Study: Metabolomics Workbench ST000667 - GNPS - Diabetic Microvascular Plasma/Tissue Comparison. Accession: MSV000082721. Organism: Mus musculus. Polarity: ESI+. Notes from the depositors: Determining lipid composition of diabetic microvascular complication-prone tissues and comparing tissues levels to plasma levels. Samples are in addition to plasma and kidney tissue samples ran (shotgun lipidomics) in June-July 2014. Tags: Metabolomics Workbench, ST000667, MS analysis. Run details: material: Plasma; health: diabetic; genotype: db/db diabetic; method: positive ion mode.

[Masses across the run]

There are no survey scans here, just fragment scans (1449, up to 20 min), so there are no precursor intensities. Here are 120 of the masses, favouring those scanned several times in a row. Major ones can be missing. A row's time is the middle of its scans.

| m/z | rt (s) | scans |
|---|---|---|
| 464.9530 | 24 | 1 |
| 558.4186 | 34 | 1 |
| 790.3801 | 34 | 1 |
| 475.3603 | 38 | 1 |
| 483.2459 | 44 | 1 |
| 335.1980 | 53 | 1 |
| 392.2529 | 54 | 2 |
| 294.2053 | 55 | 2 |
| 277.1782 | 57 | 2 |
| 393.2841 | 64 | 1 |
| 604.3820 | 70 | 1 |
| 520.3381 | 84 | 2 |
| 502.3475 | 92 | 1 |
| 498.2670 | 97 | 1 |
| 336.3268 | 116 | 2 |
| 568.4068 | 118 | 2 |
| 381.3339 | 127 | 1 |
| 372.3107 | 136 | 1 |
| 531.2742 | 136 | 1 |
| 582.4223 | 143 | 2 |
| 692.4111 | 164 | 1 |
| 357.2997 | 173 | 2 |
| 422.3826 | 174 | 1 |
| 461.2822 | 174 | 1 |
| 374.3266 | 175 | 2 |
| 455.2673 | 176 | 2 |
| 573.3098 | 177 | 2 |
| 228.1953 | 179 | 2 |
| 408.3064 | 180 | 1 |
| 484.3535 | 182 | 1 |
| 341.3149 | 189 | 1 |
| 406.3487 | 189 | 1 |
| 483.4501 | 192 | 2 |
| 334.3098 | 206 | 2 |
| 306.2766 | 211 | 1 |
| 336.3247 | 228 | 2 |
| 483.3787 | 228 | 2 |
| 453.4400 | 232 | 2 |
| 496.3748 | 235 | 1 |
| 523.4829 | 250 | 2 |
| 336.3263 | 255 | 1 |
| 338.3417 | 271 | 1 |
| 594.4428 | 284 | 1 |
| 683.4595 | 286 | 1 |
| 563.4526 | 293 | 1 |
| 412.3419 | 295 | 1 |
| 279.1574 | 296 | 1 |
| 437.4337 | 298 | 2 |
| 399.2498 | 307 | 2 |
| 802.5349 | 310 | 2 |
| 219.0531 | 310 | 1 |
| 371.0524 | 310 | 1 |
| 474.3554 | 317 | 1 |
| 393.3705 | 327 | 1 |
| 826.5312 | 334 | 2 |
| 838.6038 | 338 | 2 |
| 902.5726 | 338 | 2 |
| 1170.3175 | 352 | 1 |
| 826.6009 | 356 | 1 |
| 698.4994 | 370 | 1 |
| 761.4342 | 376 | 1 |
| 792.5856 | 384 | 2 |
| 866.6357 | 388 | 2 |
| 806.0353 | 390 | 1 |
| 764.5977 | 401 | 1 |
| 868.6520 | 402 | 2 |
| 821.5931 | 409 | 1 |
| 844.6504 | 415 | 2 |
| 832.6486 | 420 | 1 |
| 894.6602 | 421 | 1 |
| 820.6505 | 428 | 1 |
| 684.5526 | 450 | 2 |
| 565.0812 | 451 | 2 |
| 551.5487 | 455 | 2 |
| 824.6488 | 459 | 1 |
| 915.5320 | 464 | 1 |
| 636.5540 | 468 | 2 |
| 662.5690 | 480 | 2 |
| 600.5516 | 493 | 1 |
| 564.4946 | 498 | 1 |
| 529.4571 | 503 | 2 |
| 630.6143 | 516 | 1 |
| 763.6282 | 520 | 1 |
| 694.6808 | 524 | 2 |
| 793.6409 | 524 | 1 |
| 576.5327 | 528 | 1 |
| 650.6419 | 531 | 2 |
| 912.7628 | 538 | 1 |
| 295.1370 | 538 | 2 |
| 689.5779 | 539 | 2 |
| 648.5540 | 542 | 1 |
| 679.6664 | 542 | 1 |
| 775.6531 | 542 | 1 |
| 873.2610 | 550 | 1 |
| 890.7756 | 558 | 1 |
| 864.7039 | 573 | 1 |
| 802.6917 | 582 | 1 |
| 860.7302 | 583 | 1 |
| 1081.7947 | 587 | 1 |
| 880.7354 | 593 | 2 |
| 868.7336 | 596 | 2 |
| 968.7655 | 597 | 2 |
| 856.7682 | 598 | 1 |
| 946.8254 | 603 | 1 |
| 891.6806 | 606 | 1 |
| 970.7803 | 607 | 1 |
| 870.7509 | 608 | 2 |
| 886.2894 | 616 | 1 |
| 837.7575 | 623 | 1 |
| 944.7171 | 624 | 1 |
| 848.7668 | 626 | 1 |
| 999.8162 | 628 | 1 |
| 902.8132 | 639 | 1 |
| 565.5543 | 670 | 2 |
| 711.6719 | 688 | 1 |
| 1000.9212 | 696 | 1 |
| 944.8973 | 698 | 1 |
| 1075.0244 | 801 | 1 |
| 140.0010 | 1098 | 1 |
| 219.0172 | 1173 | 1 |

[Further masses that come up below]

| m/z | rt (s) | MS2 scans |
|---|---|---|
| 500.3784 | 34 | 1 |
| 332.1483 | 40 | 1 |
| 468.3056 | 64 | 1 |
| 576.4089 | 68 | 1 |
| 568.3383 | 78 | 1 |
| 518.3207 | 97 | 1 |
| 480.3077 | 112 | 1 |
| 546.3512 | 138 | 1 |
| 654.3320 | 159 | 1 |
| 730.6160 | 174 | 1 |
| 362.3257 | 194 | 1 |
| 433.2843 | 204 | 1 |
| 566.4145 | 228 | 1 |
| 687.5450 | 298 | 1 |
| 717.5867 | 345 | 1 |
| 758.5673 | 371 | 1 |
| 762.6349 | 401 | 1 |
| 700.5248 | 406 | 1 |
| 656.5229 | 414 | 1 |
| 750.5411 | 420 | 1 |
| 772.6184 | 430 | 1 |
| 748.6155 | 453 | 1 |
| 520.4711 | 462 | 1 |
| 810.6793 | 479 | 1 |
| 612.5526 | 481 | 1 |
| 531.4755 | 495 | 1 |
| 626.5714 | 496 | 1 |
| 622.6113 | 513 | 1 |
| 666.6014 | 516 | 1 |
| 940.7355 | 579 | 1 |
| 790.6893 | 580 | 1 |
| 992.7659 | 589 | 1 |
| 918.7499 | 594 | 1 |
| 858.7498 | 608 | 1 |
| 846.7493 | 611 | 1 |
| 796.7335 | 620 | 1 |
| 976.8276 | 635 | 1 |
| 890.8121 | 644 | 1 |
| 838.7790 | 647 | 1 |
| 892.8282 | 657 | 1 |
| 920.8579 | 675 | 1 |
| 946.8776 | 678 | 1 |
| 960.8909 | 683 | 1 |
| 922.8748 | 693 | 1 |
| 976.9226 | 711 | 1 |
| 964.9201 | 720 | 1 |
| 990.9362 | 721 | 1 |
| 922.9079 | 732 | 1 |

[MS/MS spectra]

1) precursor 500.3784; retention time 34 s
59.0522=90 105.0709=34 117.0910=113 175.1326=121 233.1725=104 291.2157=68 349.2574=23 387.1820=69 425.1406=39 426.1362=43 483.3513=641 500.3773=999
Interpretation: [M+NH4]+ of C24H50O9; a weak lead is PPG (8), CC(O)COC(C)COC(C)COC(C)COC(C)COC(C)COC(C)COC(C)CO or something close to it. Estimated probability 0.66.
Peak formulas, by exact mass:
  105.0709 = C8H9+
  117.0910 = C6H13O2+
  175.1326 = C9H19O3+
  483.3513 = C24H51O9+ (loss of NH3)
  500.3773 = precursor
Possible structures for C24H50O9 [M+NH4]+ (probability):
  PPG (8), CC(O)COC(C)COC(C)COC(C)COC(C)COC(C)COC(C)COC(C)CO (19%)
  CC(O)COC(C)COC(C)COC(C)COCC(C)OCC(C)OCC(C)OCC(C)O (7%)
  OCCCOCCCOCCCOCCCOCCCOCCCOCCCOCCCO (6%)
  something else (68%)

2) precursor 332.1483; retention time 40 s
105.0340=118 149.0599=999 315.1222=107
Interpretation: Likely Diethylene glycol dibenzoate, O=C(OCCOCCOC(=O)c1ccccc1)c1ccccc1 (C18H18O5, [M+NH4]+). Estimated probability 0.87.
Peak formulas, by exact mass:
  105.0340 = C7H5O+ benzoyl
  149.0599 = C9H9O2+ (piece *CCOC(=O)c1ccccc1)
  315.1222 = C18H19O5+ (loss of NH3)
Possible structures for C18H18O5 [M+NH4]+ (probability):
  Diethylene glycol dibenzoate, O=C(OCCOCCOC(=O)c1ccccc1)c1ccccc1 (87%)
  something else (13%)

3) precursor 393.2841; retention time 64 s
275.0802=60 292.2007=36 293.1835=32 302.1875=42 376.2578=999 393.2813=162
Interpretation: Tentatively CC(C)(C)C(=O)Nc1cc(NC(=O)C(C)(C)C)cc(NC(=O)C(C)(C)C)c1 (C21H33N3O3, [M+NH4]+). Estimated probability 0.59. Likely class: Benzene and substituted derivatives.
Peak formulas, by exact mass:
  376.2578 = C21H34N3O3+ (loss of NH3)
  393.2813 = precursor
Possible structures for C21H33N3O3 [M+NH4]+ (probability):
  CC(C)(C)C(=O)Nc1cc(NC(=O)C(C)(C)C)cc(NC(=O)C(C)(C)C)c1 (59%)
  something else (41%)

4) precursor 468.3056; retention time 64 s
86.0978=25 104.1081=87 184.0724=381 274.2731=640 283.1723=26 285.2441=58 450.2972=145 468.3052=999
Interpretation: Fragments are those of a lysophosphatidylcholine. Mass fits LPC 14:0, C22H46NO7P, as [M+H]+.
Peak formulas, by exact mass:
  104.1081 = C5H14NO+
  184.0724 = C5H15NO4P+
  274.2731 = C16H36NO2+
  285.2441 = C17H33O3+
  450.2972 = C22H45NO6P+ (loss of H2O)
  468.3052 = precursor

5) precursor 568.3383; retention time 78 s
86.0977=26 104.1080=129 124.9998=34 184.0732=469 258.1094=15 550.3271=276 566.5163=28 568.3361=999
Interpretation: [M+H]+ of LPC 22:6, C30H50NO7P (rule-based lipid annotation).
Peak formulas, by exact mass:
  104.1080 = C5H14NO+
  124.9998 = C2H6O4P+
  184.0732 = C5H15NO4P+
  550.3271 = C30H49NO6P+ (loss of H2O)
  568.3361 = precursor

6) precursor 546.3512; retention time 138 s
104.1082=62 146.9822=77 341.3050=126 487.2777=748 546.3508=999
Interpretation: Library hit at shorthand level: LPC 18:0 | C26H54NO7P | [M+Na]+.
Peak formulas, by exact mass:
  146.9822 = C2H5NaO4P+
  341.3050 = C21H41O3+
  487.2777 = C23H45NaO7P+ (loss of C3H9N)
  546.3508 = precursor

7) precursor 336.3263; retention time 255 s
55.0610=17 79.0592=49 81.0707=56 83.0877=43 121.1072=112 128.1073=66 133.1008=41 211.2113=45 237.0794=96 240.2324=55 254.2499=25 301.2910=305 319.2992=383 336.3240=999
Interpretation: A weak lead: FA 22:2 amide, C22H41NO, [M+H]+. A better scan would help confirm this. Estimated probability 0.73.
Peak formulas, by exact mass:
  81.0707 = C6H9+
  128.1073 = C7H14NO+
  133.1008 = C10H13+
  240.2324 = C15H30NO+ (loss of C7H12)
  301.2910 = C22H37+ (loss of H2O + NH3)
  319.2992 = C22H39O+ (loss of NH3)
  336.3240 = precursor

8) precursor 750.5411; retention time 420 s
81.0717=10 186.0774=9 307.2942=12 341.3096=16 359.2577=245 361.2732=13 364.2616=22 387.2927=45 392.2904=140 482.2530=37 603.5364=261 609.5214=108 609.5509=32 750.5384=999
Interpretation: A weak lead: PE O-38:6, C43H76NO7P, [M+H]+. Estimated probability 0.58.
Peak formulas, by exact mass:
  359.2577 = C23H35O3+
  361.2732 = C23H37O3+
  387.2927 = C28H37N+•
  392.2904 = C20H43NO4P+
  603.5364 = C39H71O4+
  750.5384 = precursor

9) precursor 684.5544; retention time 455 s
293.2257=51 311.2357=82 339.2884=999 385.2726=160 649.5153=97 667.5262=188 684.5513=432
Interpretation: Level 3: DG 18:1_22:6 | C43H70O5 | [M+NH4]+. Double-bond positions are not determined.
Peak formulas, by exact mass:
  293.2257 = C22H29+
  311.2357 = C22H31O+
  339.2884 = C21H39O3+
  385.2726 = C25H37O3+
  649.5153 = C43H69O4+ (loss of H2O + NH3)
  667.5262 = C43H71O5+ (loss of NH3)
  684.5513 = precursor

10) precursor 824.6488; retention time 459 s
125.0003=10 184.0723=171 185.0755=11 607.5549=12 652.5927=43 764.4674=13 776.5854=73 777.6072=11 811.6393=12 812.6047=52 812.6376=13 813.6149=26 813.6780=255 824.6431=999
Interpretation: ether phosphatidylcholine; PC O-40:4; C48H90NO7P; [M+H]+. Only the total of carbons and double bonds is known.
Peak formulas, by exact mass:
  184.0723 = C5H15NO4P+
  824.6431 = precursor

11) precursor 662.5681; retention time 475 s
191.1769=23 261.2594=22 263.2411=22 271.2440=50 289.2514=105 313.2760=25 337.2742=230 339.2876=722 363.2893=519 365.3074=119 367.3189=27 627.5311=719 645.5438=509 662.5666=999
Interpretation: diacylglycerol; DG 18:1_20:3; C41H72O5; [M+NH4]+.
Peak formulas, by exact mass:
  289.2514 = C20H33O+
  337.2742 = C21H37O3+
  339.2876 = C21H39O3+
  363.2893 = C23H39O3+
  365.3074 = C23H41O3+
  627.5311 = C41H71O4+ (loss of H2O + NH3)
  645.5438 = C41H73O5+ (loss of NH3)
  662.5666 = precursor

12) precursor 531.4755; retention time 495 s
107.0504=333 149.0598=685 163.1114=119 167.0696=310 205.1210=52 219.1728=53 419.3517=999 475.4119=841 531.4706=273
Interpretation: Likely Irganox 1076, CCCCCCCCCCCCCCCCCCOC(=O)CCc1cc(C(C)(C)C)c(O)c(C(C)(C)C)c1 or a close isomer (C35H62O3, [M+H]+). Estimated probability 0.77. Likely class: Fatty Acyls.
Peak formulas, by exact mass:
  149.0598 = C9H9O2+
  163.1114 = C11H15O+
  167.0696 = C9H11O3+
  205.1210 = C13H17O2+
  219.1728 = C15H23O+
  419.3517 = C27H47O3+
  475.4119 = C31H55O3+ (loss of C4H8)

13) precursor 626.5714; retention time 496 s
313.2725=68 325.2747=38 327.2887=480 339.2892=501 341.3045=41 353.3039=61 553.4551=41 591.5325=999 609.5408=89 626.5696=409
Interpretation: The fragments point to diacylglycerol: DG 17:0_18:1, C38H72O5, [M+NH4]+. Chain lengths come from the fragments; sn-positions and double-bond positions are open.
Peak formulas, by exact mass:
  313.2725 = C19H37O3+
  327.2887 = C20H39O3+
  339.2892 = C21H39O3+
  341.3045 = C21H41O3+
  353.3039 = C22H41O3+
  591.5325 = C38H71O4+ (loss of H2O + NH3)
  626.5696 = precursor

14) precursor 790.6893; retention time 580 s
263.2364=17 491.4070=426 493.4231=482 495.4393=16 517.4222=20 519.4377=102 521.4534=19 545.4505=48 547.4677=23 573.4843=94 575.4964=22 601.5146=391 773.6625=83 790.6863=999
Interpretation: Level 3: TG 46:3 | C49H88O6 | [M+NH4]+. Sum composition; the individual chains are not resolved.
Peak formulas, by exact mass:
  491.4070 = C31H55O4+
  493.4231 = C31H57O4+
  517.4222 = C33H57O4+
  519.4377 = C33H59O4+
  521.4534 = C33H61O4+
  573.4843 = C37H65O4+
  773.6625 = C49H89O6+ (loss of NH3)
  790.6863 = precursor

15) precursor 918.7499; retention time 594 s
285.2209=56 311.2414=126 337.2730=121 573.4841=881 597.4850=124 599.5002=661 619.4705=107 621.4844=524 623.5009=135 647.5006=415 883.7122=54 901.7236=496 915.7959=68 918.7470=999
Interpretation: Lipid: TG 56:9 (C59H96O6, [M+NH4]+). Sum composition; the individual chains are not resolved.
Peak formulas, by exact mass:
  285.2209 = C20H29O+
  337.2730 = C21H37O3+
  573.4841 = C37H65O4+
  597.4850 = C39H65O4+
  599.5002 = C39H67O4+
  619.4705 = C41H63O4+
  621.4844 = C41H65O4+
  623.5009 = C41H67O4+
  647.5006 = C43H67O4+
  883.7122 = C59H95O5+ (loss of H2O + NH3)
  901.7236 = C59H97O6+ (loss of NH3)
  918.7470 = precursor

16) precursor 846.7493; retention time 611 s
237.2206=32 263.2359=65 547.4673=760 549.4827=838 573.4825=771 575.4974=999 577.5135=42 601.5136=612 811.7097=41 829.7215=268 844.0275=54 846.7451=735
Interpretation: [M+NH4]+ of TG 50:3, C53H96O6 (rule-based lipid annotation). Sum composition; the individual chains are not resolved.
Peak formulas, by exact mass:
  263.2359 = C18H31O+
  846.7451 = precursor

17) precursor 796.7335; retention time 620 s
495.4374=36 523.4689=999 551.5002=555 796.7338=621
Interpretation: triacylglycerol; TG 46:0; C49H94O6; [M+NH4]+.
Peak formulas, by exact mass:
  523.4689 = C33H63O4+
  551.5002 = C35H67O4+
  796.7338 = precursor

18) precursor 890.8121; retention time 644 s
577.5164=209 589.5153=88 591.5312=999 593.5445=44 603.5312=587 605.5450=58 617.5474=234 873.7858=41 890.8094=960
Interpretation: [M+NH4]+ of TG 53:2, C56H104O6 (rule-based lipid annotation). Only the total of carbons and double bonds is known.
Peak formulas, by exact mass:
  577.5164 = C37H69O4+
  589.5153 = C38H69O4+
  591.5312 = C38H71O4+
  603.5312 = C39H71O4+
  617.5474 = C40H73O4+
  873.7858 = C56H105O6+ (loss of NH3)
  890.8094 = precursor

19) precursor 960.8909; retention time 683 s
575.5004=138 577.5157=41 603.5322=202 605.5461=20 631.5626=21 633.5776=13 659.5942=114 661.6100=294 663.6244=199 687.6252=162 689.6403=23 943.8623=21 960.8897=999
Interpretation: [M+NH4]+ of TG 58:2, C61H114O6 (rule-based lipid annotation).
Peak formulas, by exact mass:
  575.5004 = C37H67O4+
  577.5157 = C37H69O4+
  603.5322 = C39H71O4+
  631.5626 = C41H75O4+
  633.5776 = C41H77O4+
  659.5942 = C43H79O4+
  661.6100 = C43H81O4+
  663.6244 = C43H83O4+
  687.6252 = C45H83O4+
  689.6403 = C45H85O4+
  943.8623 = C61H115O6+ (loss of NH3)
  960.8897 = precursor

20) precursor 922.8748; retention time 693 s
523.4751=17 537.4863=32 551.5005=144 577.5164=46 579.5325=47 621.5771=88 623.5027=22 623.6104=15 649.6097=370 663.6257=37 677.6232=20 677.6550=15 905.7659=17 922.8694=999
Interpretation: triacylglycerol; TG 55:0; C58H112O6; [M+NH4]+.
Peak formulas, by exact mass:
  523.4751 = C33H63O4+
  537.4863 = C34H65O4+
  551.5005 = C35H67O4+
  579.5325 = C37H71O4+
  649.6097 = C42H81O4+
  663.6257 = C43H83O4+
  922.8694 = precursor

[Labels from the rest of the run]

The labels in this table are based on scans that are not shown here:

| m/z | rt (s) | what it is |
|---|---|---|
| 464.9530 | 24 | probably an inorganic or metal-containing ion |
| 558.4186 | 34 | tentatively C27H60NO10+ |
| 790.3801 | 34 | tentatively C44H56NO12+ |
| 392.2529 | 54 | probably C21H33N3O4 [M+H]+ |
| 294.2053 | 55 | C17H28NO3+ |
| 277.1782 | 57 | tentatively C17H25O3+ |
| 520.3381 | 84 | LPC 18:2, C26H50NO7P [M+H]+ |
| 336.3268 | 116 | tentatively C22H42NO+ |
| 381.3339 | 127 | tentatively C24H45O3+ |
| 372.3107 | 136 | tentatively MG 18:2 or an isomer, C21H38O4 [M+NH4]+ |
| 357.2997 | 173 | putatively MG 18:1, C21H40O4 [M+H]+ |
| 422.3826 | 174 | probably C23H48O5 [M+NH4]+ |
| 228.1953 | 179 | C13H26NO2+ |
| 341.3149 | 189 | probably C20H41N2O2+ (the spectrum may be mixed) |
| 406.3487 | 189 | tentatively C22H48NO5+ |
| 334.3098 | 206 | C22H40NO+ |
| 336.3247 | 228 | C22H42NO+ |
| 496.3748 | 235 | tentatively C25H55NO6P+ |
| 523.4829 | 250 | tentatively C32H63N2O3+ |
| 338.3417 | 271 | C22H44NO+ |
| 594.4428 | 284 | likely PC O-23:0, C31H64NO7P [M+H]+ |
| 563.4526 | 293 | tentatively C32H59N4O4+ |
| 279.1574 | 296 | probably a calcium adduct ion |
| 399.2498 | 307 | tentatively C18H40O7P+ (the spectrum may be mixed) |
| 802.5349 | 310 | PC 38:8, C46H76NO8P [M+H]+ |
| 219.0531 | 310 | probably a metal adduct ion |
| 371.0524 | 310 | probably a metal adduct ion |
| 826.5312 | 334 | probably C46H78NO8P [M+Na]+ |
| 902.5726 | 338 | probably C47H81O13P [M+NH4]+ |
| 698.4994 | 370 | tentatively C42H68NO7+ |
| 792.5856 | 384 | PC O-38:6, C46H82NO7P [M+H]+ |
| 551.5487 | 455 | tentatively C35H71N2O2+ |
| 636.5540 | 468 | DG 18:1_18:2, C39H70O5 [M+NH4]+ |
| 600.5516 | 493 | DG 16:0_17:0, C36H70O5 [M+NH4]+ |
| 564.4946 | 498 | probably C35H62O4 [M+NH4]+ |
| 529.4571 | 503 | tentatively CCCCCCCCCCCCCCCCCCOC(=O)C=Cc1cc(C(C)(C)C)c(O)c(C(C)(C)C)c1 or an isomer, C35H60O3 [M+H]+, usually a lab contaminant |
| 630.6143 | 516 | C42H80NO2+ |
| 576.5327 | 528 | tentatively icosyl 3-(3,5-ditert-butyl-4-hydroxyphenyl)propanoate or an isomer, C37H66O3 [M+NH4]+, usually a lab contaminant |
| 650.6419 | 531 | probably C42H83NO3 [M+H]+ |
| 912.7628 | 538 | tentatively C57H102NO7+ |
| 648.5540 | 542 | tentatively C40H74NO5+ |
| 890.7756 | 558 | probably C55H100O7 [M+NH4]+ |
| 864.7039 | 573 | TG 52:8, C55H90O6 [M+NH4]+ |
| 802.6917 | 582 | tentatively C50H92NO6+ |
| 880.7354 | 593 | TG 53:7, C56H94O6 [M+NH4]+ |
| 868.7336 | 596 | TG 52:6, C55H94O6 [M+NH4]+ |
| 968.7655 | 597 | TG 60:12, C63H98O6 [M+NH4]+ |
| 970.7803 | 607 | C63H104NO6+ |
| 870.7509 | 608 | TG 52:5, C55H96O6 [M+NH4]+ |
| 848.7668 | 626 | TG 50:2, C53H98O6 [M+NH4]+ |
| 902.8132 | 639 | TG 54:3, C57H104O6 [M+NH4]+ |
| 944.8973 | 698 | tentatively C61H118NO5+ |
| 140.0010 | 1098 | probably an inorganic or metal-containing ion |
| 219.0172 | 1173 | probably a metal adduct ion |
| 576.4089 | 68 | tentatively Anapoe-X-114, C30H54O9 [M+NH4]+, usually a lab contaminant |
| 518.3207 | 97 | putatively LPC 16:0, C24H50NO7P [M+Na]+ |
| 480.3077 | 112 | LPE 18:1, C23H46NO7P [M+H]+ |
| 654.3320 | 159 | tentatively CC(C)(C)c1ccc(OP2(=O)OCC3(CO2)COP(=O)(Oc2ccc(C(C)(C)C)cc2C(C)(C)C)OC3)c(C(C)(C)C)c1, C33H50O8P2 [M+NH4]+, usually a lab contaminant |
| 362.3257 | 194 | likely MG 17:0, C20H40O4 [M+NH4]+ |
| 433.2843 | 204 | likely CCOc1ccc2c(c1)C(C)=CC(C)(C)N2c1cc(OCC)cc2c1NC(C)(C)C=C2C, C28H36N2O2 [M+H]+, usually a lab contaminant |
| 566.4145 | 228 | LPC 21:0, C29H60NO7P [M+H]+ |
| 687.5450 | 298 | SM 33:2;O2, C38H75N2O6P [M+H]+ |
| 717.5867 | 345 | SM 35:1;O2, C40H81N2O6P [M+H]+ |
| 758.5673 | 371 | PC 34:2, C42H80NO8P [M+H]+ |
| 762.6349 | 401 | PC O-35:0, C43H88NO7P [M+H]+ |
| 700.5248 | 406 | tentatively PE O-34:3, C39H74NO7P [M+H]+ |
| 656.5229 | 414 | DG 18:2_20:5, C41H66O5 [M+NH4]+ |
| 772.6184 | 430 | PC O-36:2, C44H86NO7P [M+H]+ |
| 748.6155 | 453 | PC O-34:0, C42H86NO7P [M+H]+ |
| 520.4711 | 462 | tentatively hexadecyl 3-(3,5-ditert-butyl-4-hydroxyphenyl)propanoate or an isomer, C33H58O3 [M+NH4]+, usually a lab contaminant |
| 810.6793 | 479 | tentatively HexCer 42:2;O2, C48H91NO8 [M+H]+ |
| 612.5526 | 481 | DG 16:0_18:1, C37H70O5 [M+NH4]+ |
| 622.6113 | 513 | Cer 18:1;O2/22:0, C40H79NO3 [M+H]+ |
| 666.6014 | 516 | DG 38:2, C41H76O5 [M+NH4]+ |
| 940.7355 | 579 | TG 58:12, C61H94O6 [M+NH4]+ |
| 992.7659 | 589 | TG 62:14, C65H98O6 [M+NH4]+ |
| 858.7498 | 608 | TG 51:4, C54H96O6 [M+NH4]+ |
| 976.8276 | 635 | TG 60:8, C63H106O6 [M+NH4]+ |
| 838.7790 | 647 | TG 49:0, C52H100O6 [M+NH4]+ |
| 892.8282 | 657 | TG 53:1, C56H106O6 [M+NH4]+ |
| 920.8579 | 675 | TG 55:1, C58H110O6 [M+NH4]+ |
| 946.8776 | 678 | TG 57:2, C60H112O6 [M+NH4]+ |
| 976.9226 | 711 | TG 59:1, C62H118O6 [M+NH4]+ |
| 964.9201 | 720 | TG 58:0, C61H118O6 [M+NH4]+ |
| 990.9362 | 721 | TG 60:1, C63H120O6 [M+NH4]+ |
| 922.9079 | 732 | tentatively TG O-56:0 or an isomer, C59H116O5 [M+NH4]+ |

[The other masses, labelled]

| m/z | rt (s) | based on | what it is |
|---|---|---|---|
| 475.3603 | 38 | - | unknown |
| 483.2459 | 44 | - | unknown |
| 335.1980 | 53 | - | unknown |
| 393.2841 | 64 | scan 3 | tentatively CC(C)(C)C(=O)Nc1cc(NC(=O)C(C)(C)C)cc(NC(=O)C(C)(C)C)c1, C21H33N3O3 [M+NH4]+, usually a lab contaminant |
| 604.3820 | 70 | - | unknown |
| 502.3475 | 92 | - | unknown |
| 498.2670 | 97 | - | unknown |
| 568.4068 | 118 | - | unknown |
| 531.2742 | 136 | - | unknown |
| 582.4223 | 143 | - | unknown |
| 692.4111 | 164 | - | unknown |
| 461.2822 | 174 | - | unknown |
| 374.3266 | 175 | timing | probably [M+NH4]+ of the molecule that gives 357.2997 (putatively MG 18:1) |
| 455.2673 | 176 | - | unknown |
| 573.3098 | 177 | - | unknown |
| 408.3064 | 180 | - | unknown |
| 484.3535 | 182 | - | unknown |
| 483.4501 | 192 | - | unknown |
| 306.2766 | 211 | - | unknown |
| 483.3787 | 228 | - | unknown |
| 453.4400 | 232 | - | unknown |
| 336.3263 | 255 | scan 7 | tentatively FA 22:2 amide, C22H41NO [M+H]+, usually a lab contaminant |
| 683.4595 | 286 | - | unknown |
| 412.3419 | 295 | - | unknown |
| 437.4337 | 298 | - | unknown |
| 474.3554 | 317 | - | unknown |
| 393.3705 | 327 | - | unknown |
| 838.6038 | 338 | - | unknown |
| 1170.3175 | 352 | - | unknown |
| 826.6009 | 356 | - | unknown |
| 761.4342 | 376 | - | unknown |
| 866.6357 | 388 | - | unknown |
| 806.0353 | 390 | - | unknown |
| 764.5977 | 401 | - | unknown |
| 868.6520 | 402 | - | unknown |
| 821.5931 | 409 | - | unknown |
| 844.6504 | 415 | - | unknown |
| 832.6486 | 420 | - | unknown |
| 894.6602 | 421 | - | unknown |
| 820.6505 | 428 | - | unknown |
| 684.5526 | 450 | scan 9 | DG 18:1_22:6, C43H70O5 [M+NH4]+ |
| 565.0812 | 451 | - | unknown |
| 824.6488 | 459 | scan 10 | PC O-40:4, C48H90NO7P [M+H]+ |
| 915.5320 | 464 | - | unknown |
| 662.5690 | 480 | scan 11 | DG 18:1_20:3, C41H72O5 [M+NH4]+ |
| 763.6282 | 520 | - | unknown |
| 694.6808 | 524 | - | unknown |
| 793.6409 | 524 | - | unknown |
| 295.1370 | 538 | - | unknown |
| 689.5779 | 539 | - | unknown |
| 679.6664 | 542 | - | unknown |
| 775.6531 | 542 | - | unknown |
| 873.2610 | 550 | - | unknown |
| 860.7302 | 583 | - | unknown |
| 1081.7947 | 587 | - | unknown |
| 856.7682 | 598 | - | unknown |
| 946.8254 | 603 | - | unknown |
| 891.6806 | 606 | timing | probably [M+K]+ of the molecule that gives 870.7509 (TG 52:5) |
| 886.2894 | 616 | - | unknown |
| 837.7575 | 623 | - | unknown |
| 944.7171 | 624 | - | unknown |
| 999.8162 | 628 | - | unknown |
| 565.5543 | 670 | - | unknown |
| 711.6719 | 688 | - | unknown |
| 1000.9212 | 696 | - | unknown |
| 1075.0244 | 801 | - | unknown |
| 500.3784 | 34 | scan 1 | tentatively PPG (8) or an isomer, C24H50O9 [M+NH4]+, usually a lab contaminant |
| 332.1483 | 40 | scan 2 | likely Diethylene glycol dibenzoate, C18H18O5 [M+NH4]+, usually a lab contaminant |
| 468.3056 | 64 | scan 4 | LPC 14:0, C22H46NO7P [M+H]+ |
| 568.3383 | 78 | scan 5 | LPC 22:6, C30H50NO7P [M+H]+ |
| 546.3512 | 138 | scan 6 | putatively LPC 18:0, C26H54NO7P [M+Na]+ |
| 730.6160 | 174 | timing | probably [2M+NH4]+ of the molecule that gives 357.2997 (putatively MG 18:1) |
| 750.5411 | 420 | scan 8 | tentatively PE O-38:6, C43H76NO7P [M+H]+ |
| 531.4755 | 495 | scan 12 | likely Irganox 1076 or an isomer, C35H62O3 [M+H]+, usually a lab contaminant |
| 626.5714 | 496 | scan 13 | DG 17:0_18:1, C38H72O5 [M+NH4]+ |
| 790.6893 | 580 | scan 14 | TG 46:3, C49H88O6 [M+NH4]+ |
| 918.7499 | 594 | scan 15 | TG 56:9, C59H96O6 [M+NH4]+ |
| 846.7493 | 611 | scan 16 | TG 50:3, C53H96O6 [M+NH4]+ |
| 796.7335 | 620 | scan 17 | TG 46:0, C49H94O6 [M+NH4]+ |
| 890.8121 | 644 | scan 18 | TG 53:2, C56H104O6 [M+NH4]+ |
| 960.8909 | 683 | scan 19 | TG 58:2, C61H114O6 [M+NH4]+ |
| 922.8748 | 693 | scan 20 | TG 55:0, C58H112O6 [M+NH4]+ |

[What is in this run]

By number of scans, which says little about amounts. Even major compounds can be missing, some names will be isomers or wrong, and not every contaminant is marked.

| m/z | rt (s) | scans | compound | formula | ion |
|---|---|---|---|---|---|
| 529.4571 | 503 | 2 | tentatively CCCCCCCCCCCCCCCCCCOC(=O)C=Cc1cc(C(C)(C)C)c(O)c(C(C)(C)C)c1 or an isomer, usually a lab contaminant | C35H60O3 | [M+H]+ |
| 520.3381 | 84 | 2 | LPC 18:2 | C26H50NO7P | [M+H]+ |
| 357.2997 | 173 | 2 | putatively MG 18:1 | C21H40O4 | [M+H]+ |
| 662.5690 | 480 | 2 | DG 18:1_20:3 | C41H72O5 | [M+NH4]+ |
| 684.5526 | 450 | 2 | DG 18:1_22:6 | C43H70O5 | [M+NH4]+ |
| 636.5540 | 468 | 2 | DG 18:1_18:2 | C39H70O5 | [M+NH4]+ |
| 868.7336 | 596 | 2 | TG 52:6 | C55H94O6 | [M+NH4]+ |
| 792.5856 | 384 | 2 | PC O-38:6 | C46H82NO7P | [M+H]+ |
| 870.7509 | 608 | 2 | TG 52:5 | C55H96O6 | [M+NH4]+ |
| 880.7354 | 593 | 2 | TG 53:7 | C56H94O6 | [M+NH4]+ |
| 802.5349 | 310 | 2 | PC 38:8 | C46H76NO8P | [M+H]+ |
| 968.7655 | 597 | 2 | TG 60:12 | C63H98O6 | [M+NH4]+ |
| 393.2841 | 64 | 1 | tentatively CC(C)(C)C(=O)Nc1cc(NC(=O)C(C)(C)C)cc(NC(=O)C(C)(C)C)c1, usually a lab contaminant | C21H33N3O3 | [M+NH4]+ |
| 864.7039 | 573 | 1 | TG 52:8 | C55H90O6 | [M+NH4]+ |
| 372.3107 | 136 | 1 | tentatively MG 18:2 or an isomer | C21H38O4 | [M+NH4]+ |
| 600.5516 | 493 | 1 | DG 16:0_17:0 | C36H70O5 | [M+NH4]+ |
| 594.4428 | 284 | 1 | likely PC O-23:0 | C31H64NO7P | [M+H]+ |
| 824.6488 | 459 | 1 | PC O-40:4 | C48H90NO7P | [M+H]+ |
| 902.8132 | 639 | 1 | TG 54:3 | C57H104O6 | [M+NH4]+ |
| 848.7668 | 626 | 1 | TG 50:2 | C53H98O6 | [M+NH4]+ |
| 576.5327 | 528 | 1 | tentatively icosyl 3-(3,5-ditert-butyl-4-hydroxyphenyl)propanoate or an isomer, usually a lab contaminant | C37H66O3 | [M+NH4]+ |
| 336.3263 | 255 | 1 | tentatively FA 22:2 amide, usually a lab contaminant | C22H41NO | [M+H]+ |
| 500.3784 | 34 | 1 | tentatively PPG (8) or an isomer, usually a lab contaminant | C24H50O9 | [M+NH4]+ |
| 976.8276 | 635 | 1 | TG 60:8 | C63H106O6 | [M+NH4]+ |
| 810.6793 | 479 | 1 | tentatively HexCer 42:2;O2 | C48H91NO8 | [M+H]+ |
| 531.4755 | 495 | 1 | likely Irganox 1076 or an isomer, usually a lab contaminant | C35H62O3 | [M+H]+ |
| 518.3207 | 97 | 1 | putatively LPC 16:0 | C24H50NO7P | [M+Na]+ |
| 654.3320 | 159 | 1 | tentatively CC(C)(C)c1ccc(OP2(=O)OCC3(CO2)COP(=O)(Oc2ccc(C(C)(C)C)cc2C(C)(C)C)OC3)c(C(C)(C)C)c1, usually a lab contaminant | C33H50O8P2 | [M+NH4]+ |
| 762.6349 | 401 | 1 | PC O-35:0 | C43H88NO7P | [M+H]+ |
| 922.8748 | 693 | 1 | TG 55:0 | C58H112O6 | [M+NH4]+ |
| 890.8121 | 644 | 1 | TG 53:2 | C56H104O6 | [M+NH4]+ |
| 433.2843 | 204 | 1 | likely CCOc1ccc2c(c1)C(C)=CC(C)(C)N2c1cc(OCC)cc2c1NC(C)(C)C=C2C, usually a lab contaminant | C28H36N2O2 | [M+H]+ |
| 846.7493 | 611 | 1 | TG 50:3 | C53H96O6 | [M+NH4]+ |
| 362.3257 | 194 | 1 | likely MG 17:0 | C20H40O4 | [M+NH4]+ |
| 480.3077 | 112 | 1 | LPE 18:1 | C23H46NO7P | [M+H]+ |
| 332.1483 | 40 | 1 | likely Diethylene glycol dibenzoate, usually a lab contaminant | C18H18O5 | [M+NH4]+ |
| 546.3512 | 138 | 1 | putatively LPC 18:0 | C26H54NO7P | [M+Na]+ |
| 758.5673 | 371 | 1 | PC 34:2 | C42H80NO8P | [M+H]+ |
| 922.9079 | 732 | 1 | tentatively TG O-56:0 or an isomer | C59H116O5 | [M+NH4]+ |
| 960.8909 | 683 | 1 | TG 58:2 | C61H114O6 | [M+NH4]+ |
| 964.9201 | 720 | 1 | TG 58:0 | C61H118O6 | [M+NH4]+ |
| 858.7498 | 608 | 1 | TG 51:4 | C54H96O6 | [M+NH4]+ |
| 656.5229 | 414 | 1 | DG 18:2_20:5 | C41H66O5 | [M+NH4]+ |
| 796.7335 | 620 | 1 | TG 46:0 | C49H94O6 | [M+NH4]+ |
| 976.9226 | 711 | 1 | TG 59:1 | C62H118O6 | [M+NH4]+ |
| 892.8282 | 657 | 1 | TG 53:1 | C56H106O6 | [M+NH4]+ |
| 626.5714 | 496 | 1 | DG 17:0_18:1 | C38H72O5 | [M+NH4]+ |
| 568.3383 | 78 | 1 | LPC 22:6 | C30H50NO7P | [M+H]+ |
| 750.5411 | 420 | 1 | tentatively PE O-38:6 | C43H76NO7P | [M+H]+ |
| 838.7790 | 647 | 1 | TG 49:0 | C52H100O6 | [M+NH4]+ |
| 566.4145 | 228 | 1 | LPC 21:0 | C29H60NO7P | [M+H]+ |
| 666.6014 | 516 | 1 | DG 38:2 | C41H76O5 | [M+NH4]+ |
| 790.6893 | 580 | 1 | TG 46:3 | C49H88O6 | [M+NH4]+ |
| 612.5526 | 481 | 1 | DG 16:0_18:1 | C37H70O5 | [M+NH4]+ |
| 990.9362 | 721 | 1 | TG 60:1 | C63H120O6 | [M+NH4]+ |
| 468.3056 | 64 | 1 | LPC 14:0 | C22H46NO7P | [M+H]+ |
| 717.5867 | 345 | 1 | SM 35:1;O2 | C40H81N2O6P | [M+H]+ |
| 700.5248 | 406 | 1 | tentatively PE O-34:3 | C39H74NO7P | [M+H]+ |
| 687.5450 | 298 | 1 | SM 33:2;O2 | C38H75N2O6P | [M+H]+ |
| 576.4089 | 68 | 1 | tentatively Anapoe-X-114, usually a lab contaminant | C30H54O9 | [M+NH4]+ |
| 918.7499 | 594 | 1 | TG 56:9 | C59H96O6 | [M+NH4]+ |
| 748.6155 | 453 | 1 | PC O-34:0 | C42H86NO7P | [M+H]+ |
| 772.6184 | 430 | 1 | PC O-36:2 | C44H86NO7P | [M+H]+ |
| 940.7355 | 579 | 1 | TG 58:12 | C61H94O6 | [M+NH4]+ |
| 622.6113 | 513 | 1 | Cer 18:1;O2/22:0 | C40H79NO3 | [M+H]+ |
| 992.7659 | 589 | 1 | TG 62:14 | C65H98O6 | [M+NH4]+ |
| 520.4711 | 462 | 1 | tentatively hexadecyl 3-(3,5-ditert-butyl-4-hydroxyphenyl)propanoate or an isomer, usually a lab contaminant | C33H58O3 | [M+NH4]+ |
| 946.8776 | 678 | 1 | TG 57:2 | C60H112O6 | [M+NH4]+ |
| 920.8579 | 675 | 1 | TG 55:1 | C58H110O6 | [M+NH4]+ |